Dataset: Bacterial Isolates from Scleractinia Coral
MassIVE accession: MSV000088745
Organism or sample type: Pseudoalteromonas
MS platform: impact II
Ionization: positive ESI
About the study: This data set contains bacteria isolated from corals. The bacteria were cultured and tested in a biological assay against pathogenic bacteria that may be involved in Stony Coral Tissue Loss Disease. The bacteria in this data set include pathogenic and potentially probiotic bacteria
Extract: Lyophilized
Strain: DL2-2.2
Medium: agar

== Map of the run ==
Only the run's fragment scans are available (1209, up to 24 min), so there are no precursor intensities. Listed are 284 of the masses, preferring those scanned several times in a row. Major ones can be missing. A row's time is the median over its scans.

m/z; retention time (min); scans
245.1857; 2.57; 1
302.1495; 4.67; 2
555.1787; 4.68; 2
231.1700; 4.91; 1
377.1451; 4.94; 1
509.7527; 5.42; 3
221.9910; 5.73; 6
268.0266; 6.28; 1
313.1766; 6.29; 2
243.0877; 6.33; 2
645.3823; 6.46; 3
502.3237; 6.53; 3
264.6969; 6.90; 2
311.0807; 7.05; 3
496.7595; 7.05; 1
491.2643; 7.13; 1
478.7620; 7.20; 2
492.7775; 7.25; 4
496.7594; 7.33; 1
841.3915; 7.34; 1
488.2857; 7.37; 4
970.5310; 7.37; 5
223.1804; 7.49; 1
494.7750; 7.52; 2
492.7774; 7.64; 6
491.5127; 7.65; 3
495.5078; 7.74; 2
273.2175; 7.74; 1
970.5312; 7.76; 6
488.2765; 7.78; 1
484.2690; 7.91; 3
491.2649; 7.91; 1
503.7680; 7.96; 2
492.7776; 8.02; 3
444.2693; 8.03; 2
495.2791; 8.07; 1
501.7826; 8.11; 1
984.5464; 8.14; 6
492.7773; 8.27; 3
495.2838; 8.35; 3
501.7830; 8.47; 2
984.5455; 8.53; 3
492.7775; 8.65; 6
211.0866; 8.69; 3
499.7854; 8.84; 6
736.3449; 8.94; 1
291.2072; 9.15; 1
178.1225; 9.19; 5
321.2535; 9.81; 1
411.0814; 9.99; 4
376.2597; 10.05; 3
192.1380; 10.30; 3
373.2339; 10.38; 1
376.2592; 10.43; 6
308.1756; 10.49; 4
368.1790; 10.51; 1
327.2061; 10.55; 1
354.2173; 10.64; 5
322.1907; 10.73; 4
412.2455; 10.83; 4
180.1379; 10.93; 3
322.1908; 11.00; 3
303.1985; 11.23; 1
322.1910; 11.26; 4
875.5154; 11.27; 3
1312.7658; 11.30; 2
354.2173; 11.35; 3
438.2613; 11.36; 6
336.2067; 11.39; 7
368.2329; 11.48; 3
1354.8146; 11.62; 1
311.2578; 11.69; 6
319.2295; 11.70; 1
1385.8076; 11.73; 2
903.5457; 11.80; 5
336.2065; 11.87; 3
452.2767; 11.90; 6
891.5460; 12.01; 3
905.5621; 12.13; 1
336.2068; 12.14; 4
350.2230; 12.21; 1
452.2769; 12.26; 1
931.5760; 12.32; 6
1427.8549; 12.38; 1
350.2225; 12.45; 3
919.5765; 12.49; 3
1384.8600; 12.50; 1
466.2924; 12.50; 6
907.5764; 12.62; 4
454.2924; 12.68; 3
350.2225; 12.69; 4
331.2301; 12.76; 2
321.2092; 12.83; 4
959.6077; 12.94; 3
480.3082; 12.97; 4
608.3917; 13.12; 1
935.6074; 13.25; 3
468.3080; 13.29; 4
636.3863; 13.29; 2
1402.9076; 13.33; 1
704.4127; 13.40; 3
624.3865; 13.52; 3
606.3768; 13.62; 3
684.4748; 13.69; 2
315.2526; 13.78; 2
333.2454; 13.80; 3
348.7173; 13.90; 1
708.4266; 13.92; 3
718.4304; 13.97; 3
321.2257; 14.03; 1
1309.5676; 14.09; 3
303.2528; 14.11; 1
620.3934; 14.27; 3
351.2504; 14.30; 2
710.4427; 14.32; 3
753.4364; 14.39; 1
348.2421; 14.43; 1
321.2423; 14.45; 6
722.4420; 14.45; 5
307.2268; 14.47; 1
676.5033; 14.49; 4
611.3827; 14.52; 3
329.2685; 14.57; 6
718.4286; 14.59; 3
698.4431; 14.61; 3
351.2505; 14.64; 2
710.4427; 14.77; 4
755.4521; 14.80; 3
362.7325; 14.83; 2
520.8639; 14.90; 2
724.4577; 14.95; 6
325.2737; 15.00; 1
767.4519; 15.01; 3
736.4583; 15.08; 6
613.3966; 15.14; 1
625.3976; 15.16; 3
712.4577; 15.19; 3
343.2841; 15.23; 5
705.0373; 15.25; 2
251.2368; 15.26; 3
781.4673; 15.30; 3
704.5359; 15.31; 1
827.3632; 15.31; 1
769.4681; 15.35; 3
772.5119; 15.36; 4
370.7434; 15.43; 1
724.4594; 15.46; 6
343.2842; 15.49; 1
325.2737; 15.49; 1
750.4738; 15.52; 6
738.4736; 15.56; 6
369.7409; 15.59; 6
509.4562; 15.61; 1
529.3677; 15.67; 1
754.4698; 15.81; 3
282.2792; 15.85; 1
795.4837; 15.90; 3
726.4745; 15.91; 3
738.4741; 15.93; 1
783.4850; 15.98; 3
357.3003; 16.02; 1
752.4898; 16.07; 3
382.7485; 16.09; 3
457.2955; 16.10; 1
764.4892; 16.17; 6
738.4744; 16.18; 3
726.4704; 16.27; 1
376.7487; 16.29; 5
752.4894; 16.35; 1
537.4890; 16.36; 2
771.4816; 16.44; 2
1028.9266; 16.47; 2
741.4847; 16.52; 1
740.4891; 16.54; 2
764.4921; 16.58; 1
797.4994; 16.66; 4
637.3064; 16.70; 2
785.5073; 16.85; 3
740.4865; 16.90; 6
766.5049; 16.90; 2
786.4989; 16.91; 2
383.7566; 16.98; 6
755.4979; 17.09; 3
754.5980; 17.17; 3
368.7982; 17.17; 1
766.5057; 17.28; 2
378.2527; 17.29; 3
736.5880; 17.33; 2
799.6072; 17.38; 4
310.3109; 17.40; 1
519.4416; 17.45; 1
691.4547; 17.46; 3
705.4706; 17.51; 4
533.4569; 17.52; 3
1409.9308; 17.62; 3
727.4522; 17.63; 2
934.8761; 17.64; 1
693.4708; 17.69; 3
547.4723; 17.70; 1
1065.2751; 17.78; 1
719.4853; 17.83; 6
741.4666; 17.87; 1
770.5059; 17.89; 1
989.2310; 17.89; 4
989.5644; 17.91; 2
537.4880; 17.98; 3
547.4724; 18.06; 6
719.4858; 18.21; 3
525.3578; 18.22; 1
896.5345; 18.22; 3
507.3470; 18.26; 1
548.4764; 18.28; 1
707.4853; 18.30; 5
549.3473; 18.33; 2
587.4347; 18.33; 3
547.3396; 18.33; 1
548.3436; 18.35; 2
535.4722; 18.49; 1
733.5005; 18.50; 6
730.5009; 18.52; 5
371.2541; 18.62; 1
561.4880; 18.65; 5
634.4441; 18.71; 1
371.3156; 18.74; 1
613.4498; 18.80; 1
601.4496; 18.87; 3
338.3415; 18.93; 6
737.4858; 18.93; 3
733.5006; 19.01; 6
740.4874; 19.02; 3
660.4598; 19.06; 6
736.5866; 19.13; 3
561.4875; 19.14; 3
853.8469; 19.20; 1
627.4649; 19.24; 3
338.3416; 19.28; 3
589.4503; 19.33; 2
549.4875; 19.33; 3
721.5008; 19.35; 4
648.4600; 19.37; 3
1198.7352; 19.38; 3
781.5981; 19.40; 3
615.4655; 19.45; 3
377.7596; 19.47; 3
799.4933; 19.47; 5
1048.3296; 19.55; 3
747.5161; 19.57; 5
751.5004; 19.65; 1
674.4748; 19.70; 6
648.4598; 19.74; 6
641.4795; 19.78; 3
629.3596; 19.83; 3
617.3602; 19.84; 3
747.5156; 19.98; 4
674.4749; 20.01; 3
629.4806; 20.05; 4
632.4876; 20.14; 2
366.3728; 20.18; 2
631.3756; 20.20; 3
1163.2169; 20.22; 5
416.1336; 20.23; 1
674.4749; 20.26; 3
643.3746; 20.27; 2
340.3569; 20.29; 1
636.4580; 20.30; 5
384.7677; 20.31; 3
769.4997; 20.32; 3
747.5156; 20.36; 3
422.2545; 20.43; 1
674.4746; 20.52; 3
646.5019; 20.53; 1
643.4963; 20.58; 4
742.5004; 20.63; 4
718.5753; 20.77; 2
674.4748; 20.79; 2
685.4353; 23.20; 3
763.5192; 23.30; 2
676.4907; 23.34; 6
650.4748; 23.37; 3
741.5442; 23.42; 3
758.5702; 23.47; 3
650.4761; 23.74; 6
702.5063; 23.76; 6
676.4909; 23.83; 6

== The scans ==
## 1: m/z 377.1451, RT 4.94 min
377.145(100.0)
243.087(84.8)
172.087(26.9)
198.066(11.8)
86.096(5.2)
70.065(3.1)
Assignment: [M+H]+ of C17H20N4O6; best candidate, uncertain: Riboflavin, Cc1cc2nc3c(=O)[nH]c(=O)nc-3n(CC(O)C(O)C(O)CO)c2cc1C. Likely class: Pteridines and derivatives.
Structure candidates for C17H20N4O6 [M+H]+, most likely first:
- Riboflavin, Cc1cc2nc3c(=O)[nH]c(=O)nc-3n(CC(O)C(O)C(O)CO)c2cc1C 0.63
- Cc1ccc2c(nc3c(=O)[nH]c(=O)nc-3n2CC(O)C(O)C(O)CO)c1C 0.07
- Cc1cc2nc3[nH]c(=O)n(CC(O)C(O)C(O)CO)c(=O)c3nc2cc1C 0.06
- Cc1ccc2nc3c(=O)[nH]c(=O)nc-3n(CC(O)C(O)C(O)CO)c2c1C 0.05
- something else 0.19
Fragment ions:
- m/z 377.145 C17H21N4O6+ precursor
- m/z 243.087 C12H11N4O2+ (loss of C5H10O4)
- m/z 198.066 C11H8N3O+ (loss of C6H13NO5)
- m/z 172.087 C10H10N3+
- m/z 86.096 C5H12N+

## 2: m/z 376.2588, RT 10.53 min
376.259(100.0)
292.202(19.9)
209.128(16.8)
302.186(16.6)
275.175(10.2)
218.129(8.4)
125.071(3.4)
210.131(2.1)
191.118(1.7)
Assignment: [M+H]+ of C21H33N3O3; best candidate, uncertain: CC(C)(C)C(=O)Nc1cc(NC(=O)C(C)(C)C)cc(NC(=O)C(C)(C)C)c1. Likely class: Benzene and substituted derivatives.
Structure candidates for C21H33N3O3 [M+H]+, most likely first:
- CC(C)(C)C(=O)Nc1cc(NC(=O)C(C)(C)C)cc(NC(=O)C(C)(C)C)c1 0.69
- something else 0.31
Fragment ions:
- m/z 376.259 C21H34N3O3+ precursor
- m/z 302.186 C17H24N3O2+ (loss of C4H10O)
- m/z 292.202 C16H26N3O2+ (loss of C5H8O)
- m/z 275.175 C16H23N2O2+ (loss of C5H11NO)
- m/z 218.129 C12H16N3O+ (loss of C9H18O2)
- m/z 209.128 C11H17N2O2+ (loss of C10H17NO)
- m/z 191.118 C11H15N2O+ (loss of C10H19NO2)
- m/z 125.071 C6H9N2O+

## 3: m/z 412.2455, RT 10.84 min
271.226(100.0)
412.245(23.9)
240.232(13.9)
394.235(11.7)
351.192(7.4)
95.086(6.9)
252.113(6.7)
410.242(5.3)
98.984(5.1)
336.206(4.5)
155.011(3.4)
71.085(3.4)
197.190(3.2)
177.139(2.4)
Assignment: LPE 13:0, C18H38NO7P, [M+H]+; lysophosphatidylethanolamine by its class-specific fragments. Branching and the place of the chain on the backbone are not determined.
Fragment ions:
- m/z 394.235 C18H37NO6P+ (loss of H2O)
- m/z 351.192 C16H32O6P+ (loss of C2H7NO)
- m/z 271.226 C16H31O3+ (loss of C2H8NO4P)
- m/z 240.232 C15H30NO+ (loss of C3H9O6P)
- m/z 98.984 H4O4P+
- m/z 95.086 C7H11+

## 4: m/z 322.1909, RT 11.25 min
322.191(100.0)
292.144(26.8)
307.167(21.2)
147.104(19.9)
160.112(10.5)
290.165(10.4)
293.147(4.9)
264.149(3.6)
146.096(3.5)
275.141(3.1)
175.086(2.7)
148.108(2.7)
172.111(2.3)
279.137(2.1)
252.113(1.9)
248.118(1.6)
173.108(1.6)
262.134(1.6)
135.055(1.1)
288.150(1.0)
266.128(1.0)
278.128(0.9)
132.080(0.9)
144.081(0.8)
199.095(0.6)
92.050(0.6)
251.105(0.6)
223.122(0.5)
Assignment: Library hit: Cycloprodigiosin; C20H23N3O; [M+H]+; COC1=CC(c2ccc[nH]2)=NC1=Cc1[nH]c(C)c2c1C(C)CCC2. (Organoheterocyclic compounds > Pyrroles).
Fragment ions:
- m/z 322.191 C20H24N3O+ precursor
- m/z 307.167 C19H21N3O+•
- m/z 292.144 C18H18N3O+ (loss of C2H6)
- m/z 290.165 C19H20N3+ (loss of CH4O)
- m/z 288.150 C19H18N3+
- m/z 278.128 C17H16N3O+ (loss of C3H8)
- m/z 275.141 C18H17N3+•
- m/z 266.128 C16H16N3O+ (loss of C4H8)
- m/z 264.149 C17H18N3+ (loss of C3H6O)
- m/z 262.134 C17H16N3+ (loss of C3H8O)
- m/z 252.113 C15H14N3O+ (loss of C5H10)
- m/z 248.118 C16H14N3+ (loss of C4H10O)
- m/z 175.086 C10H11N2O+ (piece *C=C1N=C(c2ccc[nH]2)C=C1OC)
- m/z 172.111 C12H14N+ (loss of C8H10N2O)
- m/z 160.112 C11H14N+ (loss of C9H10N2O)
- m/z 147.104 C10H13N+•
- m/z 146.096 C10H12N+ (loss of C10H12N2O)
- m/z 144.081 C10H10N+ (loss of C10H14N2O)
- m/z 135.055 C7H7N2O+ (loss of C13H17N)
- m/z 132.080 C9H10N+ (loss of C11H14N2O)
- m/z 92.050 C6H6N+

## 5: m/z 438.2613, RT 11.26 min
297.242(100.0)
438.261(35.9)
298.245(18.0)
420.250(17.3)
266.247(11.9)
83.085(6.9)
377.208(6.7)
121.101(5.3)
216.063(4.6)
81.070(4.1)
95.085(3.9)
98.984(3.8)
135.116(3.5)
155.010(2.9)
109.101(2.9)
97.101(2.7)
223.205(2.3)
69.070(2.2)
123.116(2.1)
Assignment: Fragments are those of a lysophosphatidylethanolamine. Mass fits LPE 15:1, C20H40NO7P, as [M+H]+.
Fragment ions:
- m/z 438.261 C20H41NO7P+ precursor
- m/z 420.250 C20H39NO6P+ (loss of H2O)
- m/z 377.208 C18H34O6P+ (loss of C2H7NO)
- m/z 297.242 C18H33O3+ (loss of C2H8NO4P)
- m/z 266.247 C17H32NO+ (loss of C3H9O6P)
- m/z 216.063 C5H15NO6P+
- m/z 121.101 C9H13+
- m/z 83.085 C6H11+
- m/z 81.070 C6H9+

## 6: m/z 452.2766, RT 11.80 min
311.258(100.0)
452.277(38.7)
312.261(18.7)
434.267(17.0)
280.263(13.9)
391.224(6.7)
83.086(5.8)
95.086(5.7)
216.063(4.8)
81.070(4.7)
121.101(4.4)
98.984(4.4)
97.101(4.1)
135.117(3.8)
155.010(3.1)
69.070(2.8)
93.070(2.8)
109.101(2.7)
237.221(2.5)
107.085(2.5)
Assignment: [M+H]+ of LPE 16:1, C21H42NO7P (rule-based lipid annotation). Double-bond position and branching are not determined.
Fragment ions:
- m/z 452.277 C21H43NO7P+ precursor
- m/z 434.267 C21H41NO6P+ (loss of H2O)
- m/z 391.224 C19H36O6P+ (loss of C2H7NO)
- m/z 311.258 C19H35O3+ (loss of C2H8NO4P)
- m/z 280.263 C18H34NO+ (loss of C3H9O6P)
- m/z 216.063 C5H15NO6P+
- m/z 121.101 C9H13+
- m/z 98.984 H4O4P+
- m/z 97.101 C7H13+
- m/z 95.086 C7H11+
- m/z 83.086 C6H11+
- m/z 81.070 C6H9+

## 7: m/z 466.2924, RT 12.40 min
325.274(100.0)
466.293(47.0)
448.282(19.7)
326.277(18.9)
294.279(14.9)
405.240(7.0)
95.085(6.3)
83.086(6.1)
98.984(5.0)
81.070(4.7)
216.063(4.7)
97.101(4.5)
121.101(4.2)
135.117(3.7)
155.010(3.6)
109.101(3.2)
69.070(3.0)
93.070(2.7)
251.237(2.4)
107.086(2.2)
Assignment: Level 3: LPE 17:1 | C22H44NO7P | [M+H]+.
Fragment ions:
- m/z 466.293 C22H45NO7P+ precursor
- m/z 448.282 C22H43NO6P+ (loss of H2O)
- m/z 405.240 C20H38O6P+ (loss of C2H7NO)
- m/z 325.274 C20H37O3+ (loss of C2H8NO4P)
- m/z 294.279 C19H36NO+ (loss of C3H9O6P)
- m/z 216.063 C5H15NO6P+
- m/z 121.101 C9H13+
- m/z 98.984 H4O4P+
- m/z 97.101 C7H13+
- m/z 95.085 C7H11+
- m/z 83.086 C6H11+
- m/z 81.070 C6H9+

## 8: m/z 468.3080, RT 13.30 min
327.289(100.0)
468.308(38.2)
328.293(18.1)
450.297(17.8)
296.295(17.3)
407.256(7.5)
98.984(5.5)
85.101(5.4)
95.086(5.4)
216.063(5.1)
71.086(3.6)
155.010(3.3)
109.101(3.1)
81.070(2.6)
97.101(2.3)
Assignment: lysophosphatidylethanolamine; LPE 17:0; C22H46NO7P; [M+H]+.
Fragment ions:
- m/z 468.308 C22H47NO7P+ precursor
- m/z 450.297 C22H45NO6P+ (loss of H2O)
- m/z 407.256 C20H40O6P+ (loss of C2H7NO)
- m/z 327.289 C20H39O3+ (loss of C2H8NO4P)
- m/z 296.295 C19H38NO+ (loss of C3H9O6P)
- m/z 216.063 C5H15NO6P+
- m/z 98.984 H4O4P+
- m/z 95.086 C7H11+
- m/z 85.101 C6H13+

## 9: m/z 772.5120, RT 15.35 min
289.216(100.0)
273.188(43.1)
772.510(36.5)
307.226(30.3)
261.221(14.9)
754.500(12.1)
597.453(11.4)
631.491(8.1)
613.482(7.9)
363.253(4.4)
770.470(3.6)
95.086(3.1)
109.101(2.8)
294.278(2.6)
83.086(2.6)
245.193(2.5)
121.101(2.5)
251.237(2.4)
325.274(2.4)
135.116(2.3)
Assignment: Tentatively the lipid PE 36:4;O2 (C41H74NO10P, [M+H]+).
Fragment ions:
- m/z 772.510 C41H75NO10P+ precursor
- m/z 754.500 C41H73NO9P+ (loss of H2O)
- m/z 631.491 C39H67O6+ (loss of C2H8NO4P)
- m/z 597.453 C38H61O5+
- m/z 363.253 C22H35O4+
- m/z 307.226 C19H31O3+
- m/z 289.216 C19H29O2+
- m/z 261.221 C18H29O+

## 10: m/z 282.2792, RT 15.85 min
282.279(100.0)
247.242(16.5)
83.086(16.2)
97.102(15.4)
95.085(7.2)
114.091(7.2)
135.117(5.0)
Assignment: Tentatively the lipid FA 18:1 amide (C18H35NO, [M+H]+).
Fragment ions:
- m/z 282.279 C18H36NO+ precursor
- m/z 247.242 C18H31+ (loss of H2O + NH3)
- m/z 135.117 C10H15+
- m/z 114.091 C6H12NO+ (loss of C12H24)
- m/z 97.102 C7H13+ (loss of C11H23NO)
- m/z 95.085 C7H11+ (loss of C11H25NO)
- m/z 83.086 C6H11+ (loss of C12H25NO)

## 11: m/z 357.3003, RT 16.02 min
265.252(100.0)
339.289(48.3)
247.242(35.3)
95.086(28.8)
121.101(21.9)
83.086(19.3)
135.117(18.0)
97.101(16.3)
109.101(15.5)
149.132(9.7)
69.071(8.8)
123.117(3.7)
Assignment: MG 18:1, C21H40O4, [M+H]+ (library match). Belongs to monoacylglycerol.
Fragment ions:
- m/z 339.289 C21H39O3+ (loss of H2O)
- m/z 265.252 C18H33O+ (loss of C3H8O3)
- m/z 247.242 C18H31+
- m/z 149.132 C11H17+
- m/z 135.117 C10H15+
- m/z 123.117 C9H15+
- m/z 121.101 C9H13+
- m/z 109.101 C8H13+
- m/z 97.101 C7H13+
- m/z 95.086 C7H11+
- m/z 83.086 C6H11+

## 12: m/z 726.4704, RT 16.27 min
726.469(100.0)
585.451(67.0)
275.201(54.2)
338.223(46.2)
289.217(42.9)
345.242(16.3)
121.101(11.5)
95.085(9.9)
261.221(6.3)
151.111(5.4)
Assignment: Likely the lipid PE 34:5;O (C39H68NO9P, [M+H]+).
Fragment ions:
- m/z 726.469 C39H69NO9P+ precursor
- m/z 585.451 C37H61O5+ (loss of C2H8NO4P)
- m/z 345.242 C22H33O3+
- m/z 275.201 C18H27O2+
- m/z 261.221 C18H29O+
- m/z 151.111 C10H15O+
- m/z 121.101 C9H13+
- m/z 95.085 C7H11+

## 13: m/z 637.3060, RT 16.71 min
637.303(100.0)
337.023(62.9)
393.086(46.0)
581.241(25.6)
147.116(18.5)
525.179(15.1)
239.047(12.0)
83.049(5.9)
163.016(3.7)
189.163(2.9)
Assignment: [M+H]+ of C33H50O8P2; best candidate, uncertain: CC(C)(C)c1ccc(OP2(=O)OCC3(CO2)COP(=O)(Oc2ccc(C(C)(C)C)cc2C(C)(C)C)OC3)c(C(C)(C)C)c1.
Structure candidates for C33H50O8P2 [M+H]+, most likely first:
- CC(C)(C)c1ccc(OP2(=O)OCC3(CO2)COP(=O)(Oc2ccc(C(C)(C)C)cc2C(C)(C)C)OC3)c(C(C)(C)C)c1 0.63
- something else 0.37
Fragment ions:
- m/z 637.303 C33H51O8P2+ precursor
- m/z 581.241 C29H43O8P2+ (loss of C4H8)
- m/z 525.179 C25H35O8P2+ (loss of C8H16)
- m/z 393.086 C15H23O8P2+
- m/z 337.023 C11H15O8P2+
- m/z 239.047 C11H12O4P+
- m/z 189.163 C14H21+
- m/z 163.016 C5H8O4P+
- m/z 147.116 C11H15+
- m/z 83.049 C5H7O+

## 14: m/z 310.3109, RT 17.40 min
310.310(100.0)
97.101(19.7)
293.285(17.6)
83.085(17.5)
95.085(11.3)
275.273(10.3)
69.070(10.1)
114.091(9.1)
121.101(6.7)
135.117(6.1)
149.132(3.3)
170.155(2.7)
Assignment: Tentatively the lipid FA 20:1 amide (C20H39NO, [M+H]+).
Fragment ions:
- m/z 310.310 C20H40NO+ precursor
- m/z 293.285 C20H37O+ (loss of NH3)
- m/z 275.273 C20H35+ (loss of H2O + NH3)
- m/z 170.155 C10H20NO+ (loss of C10H20)
- m/z 149.132 C11H17+
- m/z 135.117 C10H15+
- m/z 121.101 C9H13+
- m/z 114.091 C6H12NO+ (loss of C14H28)
- m/z 97.101 C7H13+
- m/z 95.085 C7H11+
- m/z 83.085 C6H11+
- m/z 69.070 C5H9+

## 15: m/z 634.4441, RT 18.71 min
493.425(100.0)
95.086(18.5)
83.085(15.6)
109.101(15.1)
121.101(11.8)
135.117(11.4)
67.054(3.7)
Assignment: Lipid: PE 28:1 (C33H64NO8P, [M+H]+).
Fragment ions:
- m/z 493.425 C31H57O4+ (loss of C2H8NO4P)
- m/z 135.117 C10H15+
- m/z 121.101 C9H13+
- m/z 109.101 C8H13+
- m/z 95.086 C7H11+
- m/z 83.085 C6H11+

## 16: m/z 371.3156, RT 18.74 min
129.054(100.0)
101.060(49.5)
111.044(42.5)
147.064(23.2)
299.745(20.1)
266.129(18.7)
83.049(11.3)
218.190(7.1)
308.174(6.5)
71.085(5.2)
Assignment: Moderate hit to Di(2-ethylhexyl) adipate, CCCCC(CC)COC(=O)CCCCC(=O)OCC(CC)CCCC; C22H42O4 as [M+H]+. The formula is firmer than the structure. (Fatty Acyls).
Fragment ions:
- m/z 147.064 C6H11O4+
- m/z 129.054 C6H9O3+
- m/z 111.044 C6H7O2+
- m/z 101.060 C5H9O2+
- m/z 83.049 C5H7O+
- m/z 71.085 C5H11+

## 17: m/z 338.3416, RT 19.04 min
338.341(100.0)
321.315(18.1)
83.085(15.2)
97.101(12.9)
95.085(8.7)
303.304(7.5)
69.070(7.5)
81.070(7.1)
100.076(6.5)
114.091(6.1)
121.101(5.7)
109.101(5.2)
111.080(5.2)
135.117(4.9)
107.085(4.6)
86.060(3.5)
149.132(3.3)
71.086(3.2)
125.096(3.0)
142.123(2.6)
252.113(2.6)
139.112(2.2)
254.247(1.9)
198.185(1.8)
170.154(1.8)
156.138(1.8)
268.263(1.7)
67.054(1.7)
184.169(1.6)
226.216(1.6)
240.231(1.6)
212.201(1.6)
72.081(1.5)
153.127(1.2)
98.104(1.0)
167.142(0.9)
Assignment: C22H43NO, [M+H]+: FA 22:1 amide or an isomer (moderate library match). (fatty acid amide).
Fragment ions:
- m/z 338.341 C22H44NO+ precursor
- m/z 321.315 C22H41O+ (loss of NH3)
- m/z 303.304 C22H39+ (loss of H2O + NH3)
- m/z 268.263 C17H34NO+ (loss of C5H10)
- m/z 254.247 C16H32NO+ (loss of C6H12)
- m/z 240.231 C15H30NO+ (loss of C7H14)
- m/z 226.216 C14H28NO+ (loss of C8H16)
- m/z 212.201 C13H26NO+ (loss of C9H18)
- m/z 198.185 C12H24NO+ (loss of C10H20)
- m/z 170.154 C10H20NO+ (loss of C12H24)
- m/z 167.142 C11H19O+ (loss of C11H25N)
- m/z 156.138 C9H18NO+ (loss of C13H26)
- m/z 149.132 C11H17+
- m/z 142.123 C8H16NO+ (loss of C14H28)
- m/z 139.112 C9H15O+ (loss of C13H29N)
- m/z 135.117 C10H15+
- m/z 125.096 C8H13O+
- m/z 121.101 C9H13+
- m/z 114.091 C6H12NO+
- m/z 111.080 C7H11O+
- m/z 109.101 C8H13+
- m/z 107.085 C8H11+
- m/z 100.076 C5H10NO+
- m/z 97.101 C7H13+
- m/z 95.085 C7H11+
- m/z 86.060 C4H8NO+
- m/z 83.085 C6H11+
- m/z 81.070 C6H9+
- m/z 71.086 C5H11+
- m/z 69.070 C5H9+
- m/z 67.054 C5H7+

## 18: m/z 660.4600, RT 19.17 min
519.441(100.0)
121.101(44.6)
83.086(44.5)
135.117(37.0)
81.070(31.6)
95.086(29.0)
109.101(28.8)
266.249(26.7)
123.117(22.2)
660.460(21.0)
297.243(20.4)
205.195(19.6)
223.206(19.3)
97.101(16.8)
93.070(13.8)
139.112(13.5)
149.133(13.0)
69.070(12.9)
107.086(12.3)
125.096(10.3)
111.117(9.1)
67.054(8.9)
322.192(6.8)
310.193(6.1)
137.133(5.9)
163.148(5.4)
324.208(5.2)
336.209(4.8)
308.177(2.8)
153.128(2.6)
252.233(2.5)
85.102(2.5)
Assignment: [M+H]+ of PE 30:2, C35H66NO8P (rule-based lipid annotation).
Fragment ions:
- m/z 660.460 C35H67NO8P+ precursor
- m/z 519.441 C33H59O4+ (loss of C2H8NO4P)
- m/z 297.243 C18H33O3+
- m/z 266.249 C17H32NO+
- m/z 223.206 C15H27O+
- m/z 205.195 C15H25+
- m/z 163.148 C12H19+
- m/z 149.133 C11H17+
- m/z 139.112 C9H15O+
- m/z 137.133 C10H17+
- m/z 135.117 C10H15+
- m/z 125.096 C8H13O+
- m/z 123.117 C9H15+
- m/z 121.101 C9H13+
- m/z 111.117 C8H15+
- m/z 109.101 C8H13+
- m/z 107.086 C8H11+
- m/z 97.101 C7H13+
- m/z 95.086 C7H11+
- m/z 93.070 C7H9+
- m/z 83.086 C6H11+
- m/z 81.070 C6H9+
- m/z 69.070 C5H9+
- m/z 67.054 C5H7+

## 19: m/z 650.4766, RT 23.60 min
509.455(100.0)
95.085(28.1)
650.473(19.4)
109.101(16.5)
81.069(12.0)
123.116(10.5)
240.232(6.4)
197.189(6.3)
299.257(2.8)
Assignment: Fragments are those of a phosphatidylethanolamine. Mass fits PE 29:0, C34H68NO8P, as [M+H]+.
Fragment ions:
- m/z 650.473 C34H69NO8P+ precursor
- m/z 509.455 C32H61O4+ (loss of C2H8NO4P)
- m/z 240.232 C15H30NO+
- m/z 197.189 C13H25O+
- m/z 123.116 C9H15+
- m/z 109.101 C8H13+
- m/z 95.085 C7H11+
- m/z 81.069 C6H9+

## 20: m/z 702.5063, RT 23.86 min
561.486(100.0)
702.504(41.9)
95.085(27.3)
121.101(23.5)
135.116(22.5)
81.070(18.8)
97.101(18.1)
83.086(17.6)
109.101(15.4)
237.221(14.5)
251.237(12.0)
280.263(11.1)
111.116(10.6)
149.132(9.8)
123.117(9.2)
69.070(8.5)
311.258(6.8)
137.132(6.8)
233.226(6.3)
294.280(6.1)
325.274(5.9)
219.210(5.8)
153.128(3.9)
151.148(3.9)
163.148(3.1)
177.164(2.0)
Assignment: [M+H]+ of PE 33:2, C38H72NO8P (rule-based lipid annotation).
Fragment ions:
- m/z 702.504 C38H73NO8P+ precursor
- m/z 561.486 C36H65O4+ (loss of C2H8NO4P)
- m/z 325.274 C20H37O3+
- m/z 311.258 C19H35O3+
- m/z 294.280 C19H36NO+
- m/z 280.263 C18H34NO+
- m/z 251.237 C17H31O+
- m/z 237.221 C16H29O+
- m/z 233.226 C17H29+
- m/z 219.210 C16H27+
- m/z 149.132 C11H17+
- m/z 137.132 C10H17+
- m/z 135.116 C10H15+
- m/z 123.117 C9H15+
- m/z 121.101 C9H13+
- m/z 111.116 C8H15+
- m/z 109.101 C8H13+
- m/z 97.101 C7H13+
- m/z 95.085 C7H11+
- m/z 83.086 C6H11+
- m/z 81.070 C6H9+
- m/z 69.070 C5H9+

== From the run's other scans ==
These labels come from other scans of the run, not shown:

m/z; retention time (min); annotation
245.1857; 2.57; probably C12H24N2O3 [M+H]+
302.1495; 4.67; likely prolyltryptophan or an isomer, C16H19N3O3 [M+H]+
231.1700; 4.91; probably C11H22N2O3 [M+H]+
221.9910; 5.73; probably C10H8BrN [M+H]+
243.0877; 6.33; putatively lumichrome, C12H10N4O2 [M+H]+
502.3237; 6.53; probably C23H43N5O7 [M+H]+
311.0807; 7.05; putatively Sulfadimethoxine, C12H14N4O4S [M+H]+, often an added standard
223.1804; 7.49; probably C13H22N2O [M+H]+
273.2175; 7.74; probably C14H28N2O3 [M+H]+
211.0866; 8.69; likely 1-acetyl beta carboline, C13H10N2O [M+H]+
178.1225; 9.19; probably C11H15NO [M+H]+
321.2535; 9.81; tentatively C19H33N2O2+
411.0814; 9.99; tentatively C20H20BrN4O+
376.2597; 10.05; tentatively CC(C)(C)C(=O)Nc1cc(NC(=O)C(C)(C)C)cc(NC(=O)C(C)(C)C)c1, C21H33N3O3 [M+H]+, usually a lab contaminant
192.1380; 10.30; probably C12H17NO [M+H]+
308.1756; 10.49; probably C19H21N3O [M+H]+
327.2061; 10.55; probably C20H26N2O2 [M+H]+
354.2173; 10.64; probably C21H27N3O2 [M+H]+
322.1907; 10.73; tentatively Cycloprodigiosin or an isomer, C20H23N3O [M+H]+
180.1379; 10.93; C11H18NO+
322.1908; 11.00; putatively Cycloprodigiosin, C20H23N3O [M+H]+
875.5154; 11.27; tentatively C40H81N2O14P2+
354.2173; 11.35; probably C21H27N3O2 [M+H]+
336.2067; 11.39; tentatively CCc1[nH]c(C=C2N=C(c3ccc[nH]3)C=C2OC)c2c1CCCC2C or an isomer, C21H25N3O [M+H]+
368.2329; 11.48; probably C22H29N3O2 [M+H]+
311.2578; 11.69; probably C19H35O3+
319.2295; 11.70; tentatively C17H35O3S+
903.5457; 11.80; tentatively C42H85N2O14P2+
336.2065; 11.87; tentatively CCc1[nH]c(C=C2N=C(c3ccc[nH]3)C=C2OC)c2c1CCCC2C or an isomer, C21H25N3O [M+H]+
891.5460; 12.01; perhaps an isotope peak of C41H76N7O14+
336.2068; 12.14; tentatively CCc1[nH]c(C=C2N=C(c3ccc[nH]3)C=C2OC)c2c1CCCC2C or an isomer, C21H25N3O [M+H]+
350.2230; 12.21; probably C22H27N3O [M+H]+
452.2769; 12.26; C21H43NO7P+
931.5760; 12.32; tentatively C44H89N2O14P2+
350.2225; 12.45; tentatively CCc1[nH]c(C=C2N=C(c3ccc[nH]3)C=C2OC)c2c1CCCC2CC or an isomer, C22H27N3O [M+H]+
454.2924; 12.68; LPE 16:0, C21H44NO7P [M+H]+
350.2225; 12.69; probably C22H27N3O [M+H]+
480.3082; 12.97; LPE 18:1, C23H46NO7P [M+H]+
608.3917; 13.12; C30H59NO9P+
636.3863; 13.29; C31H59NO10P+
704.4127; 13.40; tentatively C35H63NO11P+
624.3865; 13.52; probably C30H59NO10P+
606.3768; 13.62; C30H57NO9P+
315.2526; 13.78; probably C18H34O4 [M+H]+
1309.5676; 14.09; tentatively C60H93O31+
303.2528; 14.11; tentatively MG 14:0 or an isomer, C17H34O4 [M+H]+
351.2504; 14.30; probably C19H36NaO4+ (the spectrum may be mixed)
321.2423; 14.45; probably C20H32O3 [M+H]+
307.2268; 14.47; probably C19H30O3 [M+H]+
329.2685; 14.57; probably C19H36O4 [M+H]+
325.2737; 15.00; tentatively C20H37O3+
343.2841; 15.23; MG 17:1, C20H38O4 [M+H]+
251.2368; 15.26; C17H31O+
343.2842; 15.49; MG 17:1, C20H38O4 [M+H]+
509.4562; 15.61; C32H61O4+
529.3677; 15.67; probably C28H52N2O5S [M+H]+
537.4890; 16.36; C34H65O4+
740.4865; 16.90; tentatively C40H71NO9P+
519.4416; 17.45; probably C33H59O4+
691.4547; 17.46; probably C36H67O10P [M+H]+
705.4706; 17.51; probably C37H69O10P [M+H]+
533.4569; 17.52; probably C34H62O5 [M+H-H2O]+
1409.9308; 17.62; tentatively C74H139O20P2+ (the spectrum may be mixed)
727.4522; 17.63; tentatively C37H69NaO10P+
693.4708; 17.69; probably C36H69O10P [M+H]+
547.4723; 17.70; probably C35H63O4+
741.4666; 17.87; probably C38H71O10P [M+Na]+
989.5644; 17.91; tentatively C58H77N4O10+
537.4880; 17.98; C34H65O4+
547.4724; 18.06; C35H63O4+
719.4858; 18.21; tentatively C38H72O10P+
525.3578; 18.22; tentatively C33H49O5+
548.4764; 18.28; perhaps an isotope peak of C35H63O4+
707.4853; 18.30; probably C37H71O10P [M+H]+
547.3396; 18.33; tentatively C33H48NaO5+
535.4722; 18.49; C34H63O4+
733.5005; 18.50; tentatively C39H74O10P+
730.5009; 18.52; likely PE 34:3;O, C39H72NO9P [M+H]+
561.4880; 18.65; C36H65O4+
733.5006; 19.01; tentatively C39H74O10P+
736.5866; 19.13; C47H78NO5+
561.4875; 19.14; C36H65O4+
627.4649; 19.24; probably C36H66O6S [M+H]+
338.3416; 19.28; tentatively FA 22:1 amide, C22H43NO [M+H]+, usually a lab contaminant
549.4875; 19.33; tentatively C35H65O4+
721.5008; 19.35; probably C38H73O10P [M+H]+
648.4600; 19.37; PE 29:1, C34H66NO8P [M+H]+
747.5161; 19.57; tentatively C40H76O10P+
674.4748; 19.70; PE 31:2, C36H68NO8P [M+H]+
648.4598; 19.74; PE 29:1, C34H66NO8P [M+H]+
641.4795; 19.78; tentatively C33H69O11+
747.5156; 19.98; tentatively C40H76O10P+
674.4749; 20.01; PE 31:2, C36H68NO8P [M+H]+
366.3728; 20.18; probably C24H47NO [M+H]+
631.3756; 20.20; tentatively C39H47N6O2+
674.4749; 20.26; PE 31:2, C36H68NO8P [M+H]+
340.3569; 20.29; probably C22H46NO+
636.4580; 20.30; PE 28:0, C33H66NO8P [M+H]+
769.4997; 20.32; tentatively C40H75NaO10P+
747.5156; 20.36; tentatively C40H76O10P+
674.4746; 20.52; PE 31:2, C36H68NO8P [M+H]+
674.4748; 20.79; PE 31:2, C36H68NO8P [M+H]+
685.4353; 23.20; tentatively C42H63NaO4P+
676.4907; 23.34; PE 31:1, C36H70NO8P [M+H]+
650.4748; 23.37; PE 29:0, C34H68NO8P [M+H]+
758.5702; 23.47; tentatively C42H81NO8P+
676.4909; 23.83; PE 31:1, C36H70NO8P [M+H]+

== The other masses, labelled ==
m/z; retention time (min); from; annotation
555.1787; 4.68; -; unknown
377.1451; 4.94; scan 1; tentatively Riboflavin, C17H20N4O6 [M+H]+
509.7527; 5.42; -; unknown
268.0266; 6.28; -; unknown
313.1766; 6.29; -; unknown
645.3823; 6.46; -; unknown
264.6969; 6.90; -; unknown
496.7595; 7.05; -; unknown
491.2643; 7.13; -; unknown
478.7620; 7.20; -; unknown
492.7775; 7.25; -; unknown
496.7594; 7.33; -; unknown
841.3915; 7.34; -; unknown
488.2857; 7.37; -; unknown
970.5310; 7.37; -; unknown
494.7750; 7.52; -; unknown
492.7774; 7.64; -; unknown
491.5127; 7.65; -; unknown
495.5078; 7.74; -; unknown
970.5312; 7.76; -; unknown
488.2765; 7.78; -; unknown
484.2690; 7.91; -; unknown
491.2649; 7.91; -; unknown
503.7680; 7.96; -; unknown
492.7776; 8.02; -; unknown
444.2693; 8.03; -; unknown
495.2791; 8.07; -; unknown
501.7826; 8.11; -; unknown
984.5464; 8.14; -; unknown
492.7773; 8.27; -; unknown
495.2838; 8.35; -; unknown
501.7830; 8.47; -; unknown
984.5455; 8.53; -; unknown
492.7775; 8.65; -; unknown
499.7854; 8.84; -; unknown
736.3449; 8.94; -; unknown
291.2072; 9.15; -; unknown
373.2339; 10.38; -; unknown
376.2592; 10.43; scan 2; tentatively CC(C)(C)C(=O)Nc1cc(NC(=O)C(C)(C)C)cc(NC(=O)C(C)(C)C)c1, C21H33N3O3 [M+H]+, usually a lab contaminant
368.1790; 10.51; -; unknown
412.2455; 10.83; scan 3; LPE 13:0, C18H38NO7P [M+H]+
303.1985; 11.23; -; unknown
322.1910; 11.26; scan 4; putatively Cycloprodigiosin, C20H23N3O [M+H]+
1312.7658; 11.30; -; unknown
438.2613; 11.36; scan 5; LPE 15:1, C20H40NO7P [M+H]+
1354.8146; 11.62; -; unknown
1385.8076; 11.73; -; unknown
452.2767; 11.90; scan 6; LPE 16:1, C21H42NO7P [M+H]+
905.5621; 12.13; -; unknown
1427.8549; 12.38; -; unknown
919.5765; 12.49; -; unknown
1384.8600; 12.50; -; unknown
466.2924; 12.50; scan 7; LPE 17:1, C22H44NO7P [M+H]+
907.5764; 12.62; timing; probably [2M+H]+ of the molecule that gives 454.2924 (LPE 16:0)
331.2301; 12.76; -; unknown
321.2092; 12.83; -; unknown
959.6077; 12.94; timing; probably [2M+H]+ of the molecule that gives 480.3082 (LPE 18:1)
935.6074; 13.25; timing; probably [2M+H]+ of the molecule that gives 468.3080 (LPE 17:0)
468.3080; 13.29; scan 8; LPE 17:0, C22H46NO7P [M+H]+
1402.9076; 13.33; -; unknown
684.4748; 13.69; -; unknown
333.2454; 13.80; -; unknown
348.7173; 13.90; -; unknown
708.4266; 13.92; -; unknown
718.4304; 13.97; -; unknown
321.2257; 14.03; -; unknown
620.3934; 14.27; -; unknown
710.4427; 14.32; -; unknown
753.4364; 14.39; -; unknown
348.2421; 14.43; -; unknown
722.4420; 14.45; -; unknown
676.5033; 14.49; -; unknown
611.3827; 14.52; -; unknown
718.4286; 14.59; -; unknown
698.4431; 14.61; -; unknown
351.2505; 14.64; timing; probably [M+Na]+ of the molecule that gives 329.2685 (C19H36O4)
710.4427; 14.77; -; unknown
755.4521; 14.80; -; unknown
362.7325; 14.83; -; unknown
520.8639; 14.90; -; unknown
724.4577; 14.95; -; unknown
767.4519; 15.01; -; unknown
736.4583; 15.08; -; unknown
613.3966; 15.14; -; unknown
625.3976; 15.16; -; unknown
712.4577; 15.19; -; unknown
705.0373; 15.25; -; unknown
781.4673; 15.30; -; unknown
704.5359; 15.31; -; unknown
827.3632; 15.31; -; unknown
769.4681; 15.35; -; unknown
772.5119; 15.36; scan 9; tentatively PE 36:4;O2, C41H74NO10P [M+H]+
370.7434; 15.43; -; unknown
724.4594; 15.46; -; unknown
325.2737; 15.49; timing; probably [M+H-H2O]+ of the molecule that gives 343.2842 (MG 17:1)
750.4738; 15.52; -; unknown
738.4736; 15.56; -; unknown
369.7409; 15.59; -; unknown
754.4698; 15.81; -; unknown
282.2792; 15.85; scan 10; tentatively FA 18:1 amide, C18H35NO [M+H]+, usually a lab contaminant
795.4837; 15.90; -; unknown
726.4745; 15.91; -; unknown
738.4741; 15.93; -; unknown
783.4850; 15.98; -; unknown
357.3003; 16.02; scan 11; putatively MG 18:1, C21H40O4 [M+H]+
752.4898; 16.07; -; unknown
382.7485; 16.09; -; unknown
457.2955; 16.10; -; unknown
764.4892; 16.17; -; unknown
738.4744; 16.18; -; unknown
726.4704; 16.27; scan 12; likely PE 34:5;O, C39H68NO9P [M+H]+
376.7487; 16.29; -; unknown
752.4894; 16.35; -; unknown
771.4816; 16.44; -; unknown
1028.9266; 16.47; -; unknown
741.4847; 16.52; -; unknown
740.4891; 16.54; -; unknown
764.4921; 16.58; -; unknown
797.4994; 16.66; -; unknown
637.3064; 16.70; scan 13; tentatively CC(C)(C)c1ccc(OP2(=O)OCC3(CO2)COP(=O)(Oc2ccc(C(C)(C)C)cc2C(C)(C)C)OC3)c(C(C)(C)C)c1, C33H50O8P2 [M+H]+, usually a lab contaminant
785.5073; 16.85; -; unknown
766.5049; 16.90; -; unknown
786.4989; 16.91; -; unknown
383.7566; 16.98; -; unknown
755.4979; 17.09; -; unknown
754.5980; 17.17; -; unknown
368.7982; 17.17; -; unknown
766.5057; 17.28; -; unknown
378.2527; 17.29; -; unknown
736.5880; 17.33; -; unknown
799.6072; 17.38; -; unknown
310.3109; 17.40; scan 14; tentatively FA 20:1 amide, C20H39NO [M+H]+
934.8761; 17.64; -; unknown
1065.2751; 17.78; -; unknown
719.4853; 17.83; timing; probably [M+H]+ of the molecule that gives 741.4666 (C38H71O10P)
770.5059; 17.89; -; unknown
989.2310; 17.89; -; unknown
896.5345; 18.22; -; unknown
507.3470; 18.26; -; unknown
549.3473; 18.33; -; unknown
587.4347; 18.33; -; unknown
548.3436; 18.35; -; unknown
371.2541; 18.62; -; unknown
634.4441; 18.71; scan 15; PE 28:1, C33H64NO8P [M+H]+
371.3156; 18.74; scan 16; tentatively Di(2-ethylhexyl) adipate or an isomer, C22H42O4 [M+H]+, usually a lab contaminant
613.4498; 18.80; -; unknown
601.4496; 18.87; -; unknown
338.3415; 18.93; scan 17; tentatively FA 22:1 amide or an isomer, C22H43NO [M+H]+, usually a lab contaminant
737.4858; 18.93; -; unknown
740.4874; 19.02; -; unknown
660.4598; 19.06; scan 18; PE 30:2, C35H66NO8P [M+H]+
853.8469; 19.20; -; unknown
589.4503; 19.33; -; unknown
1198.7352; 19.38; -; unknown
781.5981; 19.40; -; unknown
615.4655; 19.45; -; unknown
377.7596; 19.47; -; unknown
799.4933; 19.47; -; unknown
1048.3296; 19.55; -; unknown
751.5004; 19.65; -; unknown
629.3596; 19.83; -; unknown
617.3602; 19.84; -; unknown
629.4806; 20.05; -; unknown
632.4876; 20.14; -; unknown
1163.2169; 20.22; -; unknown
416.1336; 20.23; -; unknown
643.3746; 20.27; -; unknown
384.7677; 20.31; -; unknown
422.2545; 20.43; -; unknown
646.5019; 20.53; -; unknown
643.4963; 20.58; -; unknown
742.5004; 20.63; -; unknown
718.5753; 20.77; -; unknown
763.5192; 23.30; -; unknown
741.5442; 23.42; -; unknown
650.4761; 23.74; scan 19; PE 29:0, C34H68NO8P [M+H]+
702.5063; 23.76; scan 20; PE 33:2, C38H72NO8P [M+H]+

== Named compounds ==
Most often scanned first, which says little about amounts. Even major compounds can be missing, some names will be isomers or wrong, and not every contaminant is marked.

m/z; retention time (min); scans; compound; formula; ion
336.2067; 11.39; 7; tentatively CCc1[nH]c(C=C2N=C(c3ccc[nH]3)C=C2OC)c2c1CCCC2C or an isomer; C21H25N3O; [M+H]+
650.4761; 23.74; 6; PE 29:0; C34H68NO8P; [M+H]+
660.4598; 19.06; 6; PE 30:2; C35H66NO8P; [M+H]+
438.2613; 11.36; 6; LPE 15:1; C20H40NO7P; [M+H]+
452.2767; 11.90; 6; LPE 16:1; C21H42NO7P; [M+H]+
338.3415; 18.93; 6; tentatively FA 22:1 amide or an isomer, usually a lab contaminant; C22H43NO; [M+H]+
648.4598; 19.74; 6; PE 29:1; C34H66NO8P; [M+H]+
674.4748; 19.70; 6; PE 31:2; C36H68NO8P; [M+H]+
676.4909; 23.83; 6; PE 31:1; C36H70NO8P; [M+H]+
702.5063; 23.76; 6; PE 33:2; C38H72NO8P; [M+H]+
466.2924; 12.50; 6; LPE 17:1; C22H44NO7P; [M+H]+
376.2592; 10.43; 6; tentatively CC(C)(C)C(=O)Nc1cc(NC(=O)C(C)(C)C)cc(NC(=O)C(C)(C)C)c1, usually a lab contaminant; C21H33N3O3; [M+H]+
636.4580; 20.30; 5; PE 28:0; C33H66NO8P; [M+H]+
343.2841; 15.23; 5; MG 17:1; C20H38O4; [M+H]+
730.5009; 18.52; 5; likely PE 34:3;O; C39H72NO9P; [M+H]+
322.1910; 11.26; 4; putatively Cycloprodigiosin; C20H23N3O; [M+H]+
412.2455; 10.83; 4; LPE 13:0; C18H38NO7P; [M+H]+
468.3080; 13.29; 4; LPE 17:0; C22H46NO7P; [M+H]+
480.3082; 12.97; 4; LPE 18:1; C23H46NO7P; [M+H]+
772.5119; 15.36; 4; tentatively PE 36:4;O2; C41H74NO10P; [M+H]+
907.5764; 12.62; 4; LPE 16:0; C21H44NO7P; probably [2M+H]+
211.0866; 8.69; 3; likely 1-acetyl beta carboline; C13H10N2O; [M+H]+
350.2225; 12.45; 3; tentatively CCc1[nH]c(C=C2N=C(c3ccc[nH]3)C=C2OC)c2c1CCCC2CC or an isomer; C22H27N3O; [M+H]+
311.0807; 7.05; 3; putatively Sulfadimethoxine, often an added standard; C12H14N4O4S; [M+H]+
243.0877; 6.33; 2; putatively lumichrome; C12H10N4O2; [M+H]+
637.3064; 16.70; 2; tentatively CC(C)(C)c1ccc(OP2(=O)OCC3(CO2)COP(=O)(Oc2ccc(C(C)(C)C)cc2C(C)(C)C)OC3)c(C(C)(C)C)c1, usually a lab contaminant; C33H50O8P2; [M+H]+
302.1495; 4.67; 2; likely prolyltryptophan or an isomer; C16H19N3O3; [M+H]+
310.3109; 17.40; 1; tentatively FA 20:1 amide; C20H39NO; [M+H]+
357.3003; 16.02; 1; putatively MG 18:1; C21H40O4; [M+H]+
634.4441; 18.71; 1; PE 28:1; C33H64NO8P; [M+H]+
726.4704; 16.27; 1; likely PE 34:5;O; C39H68NO9P; [M+H]+
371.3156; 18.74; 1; tentatively Di(2-ethylhexyl) adipate or an isomer, usually a lab contaminant; C22H42O4; [M+H]+
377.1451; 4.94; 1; tentatively Riboflavin; C17H20N4O6; [M+H]+
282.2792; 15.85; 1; tentatively FA 18:1 amide, usually a lab contaminant; C18H35NO; [M+H]+
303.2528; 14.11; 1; tentatively MG 14:0 or an isomer; C17H34O4; [M+H]+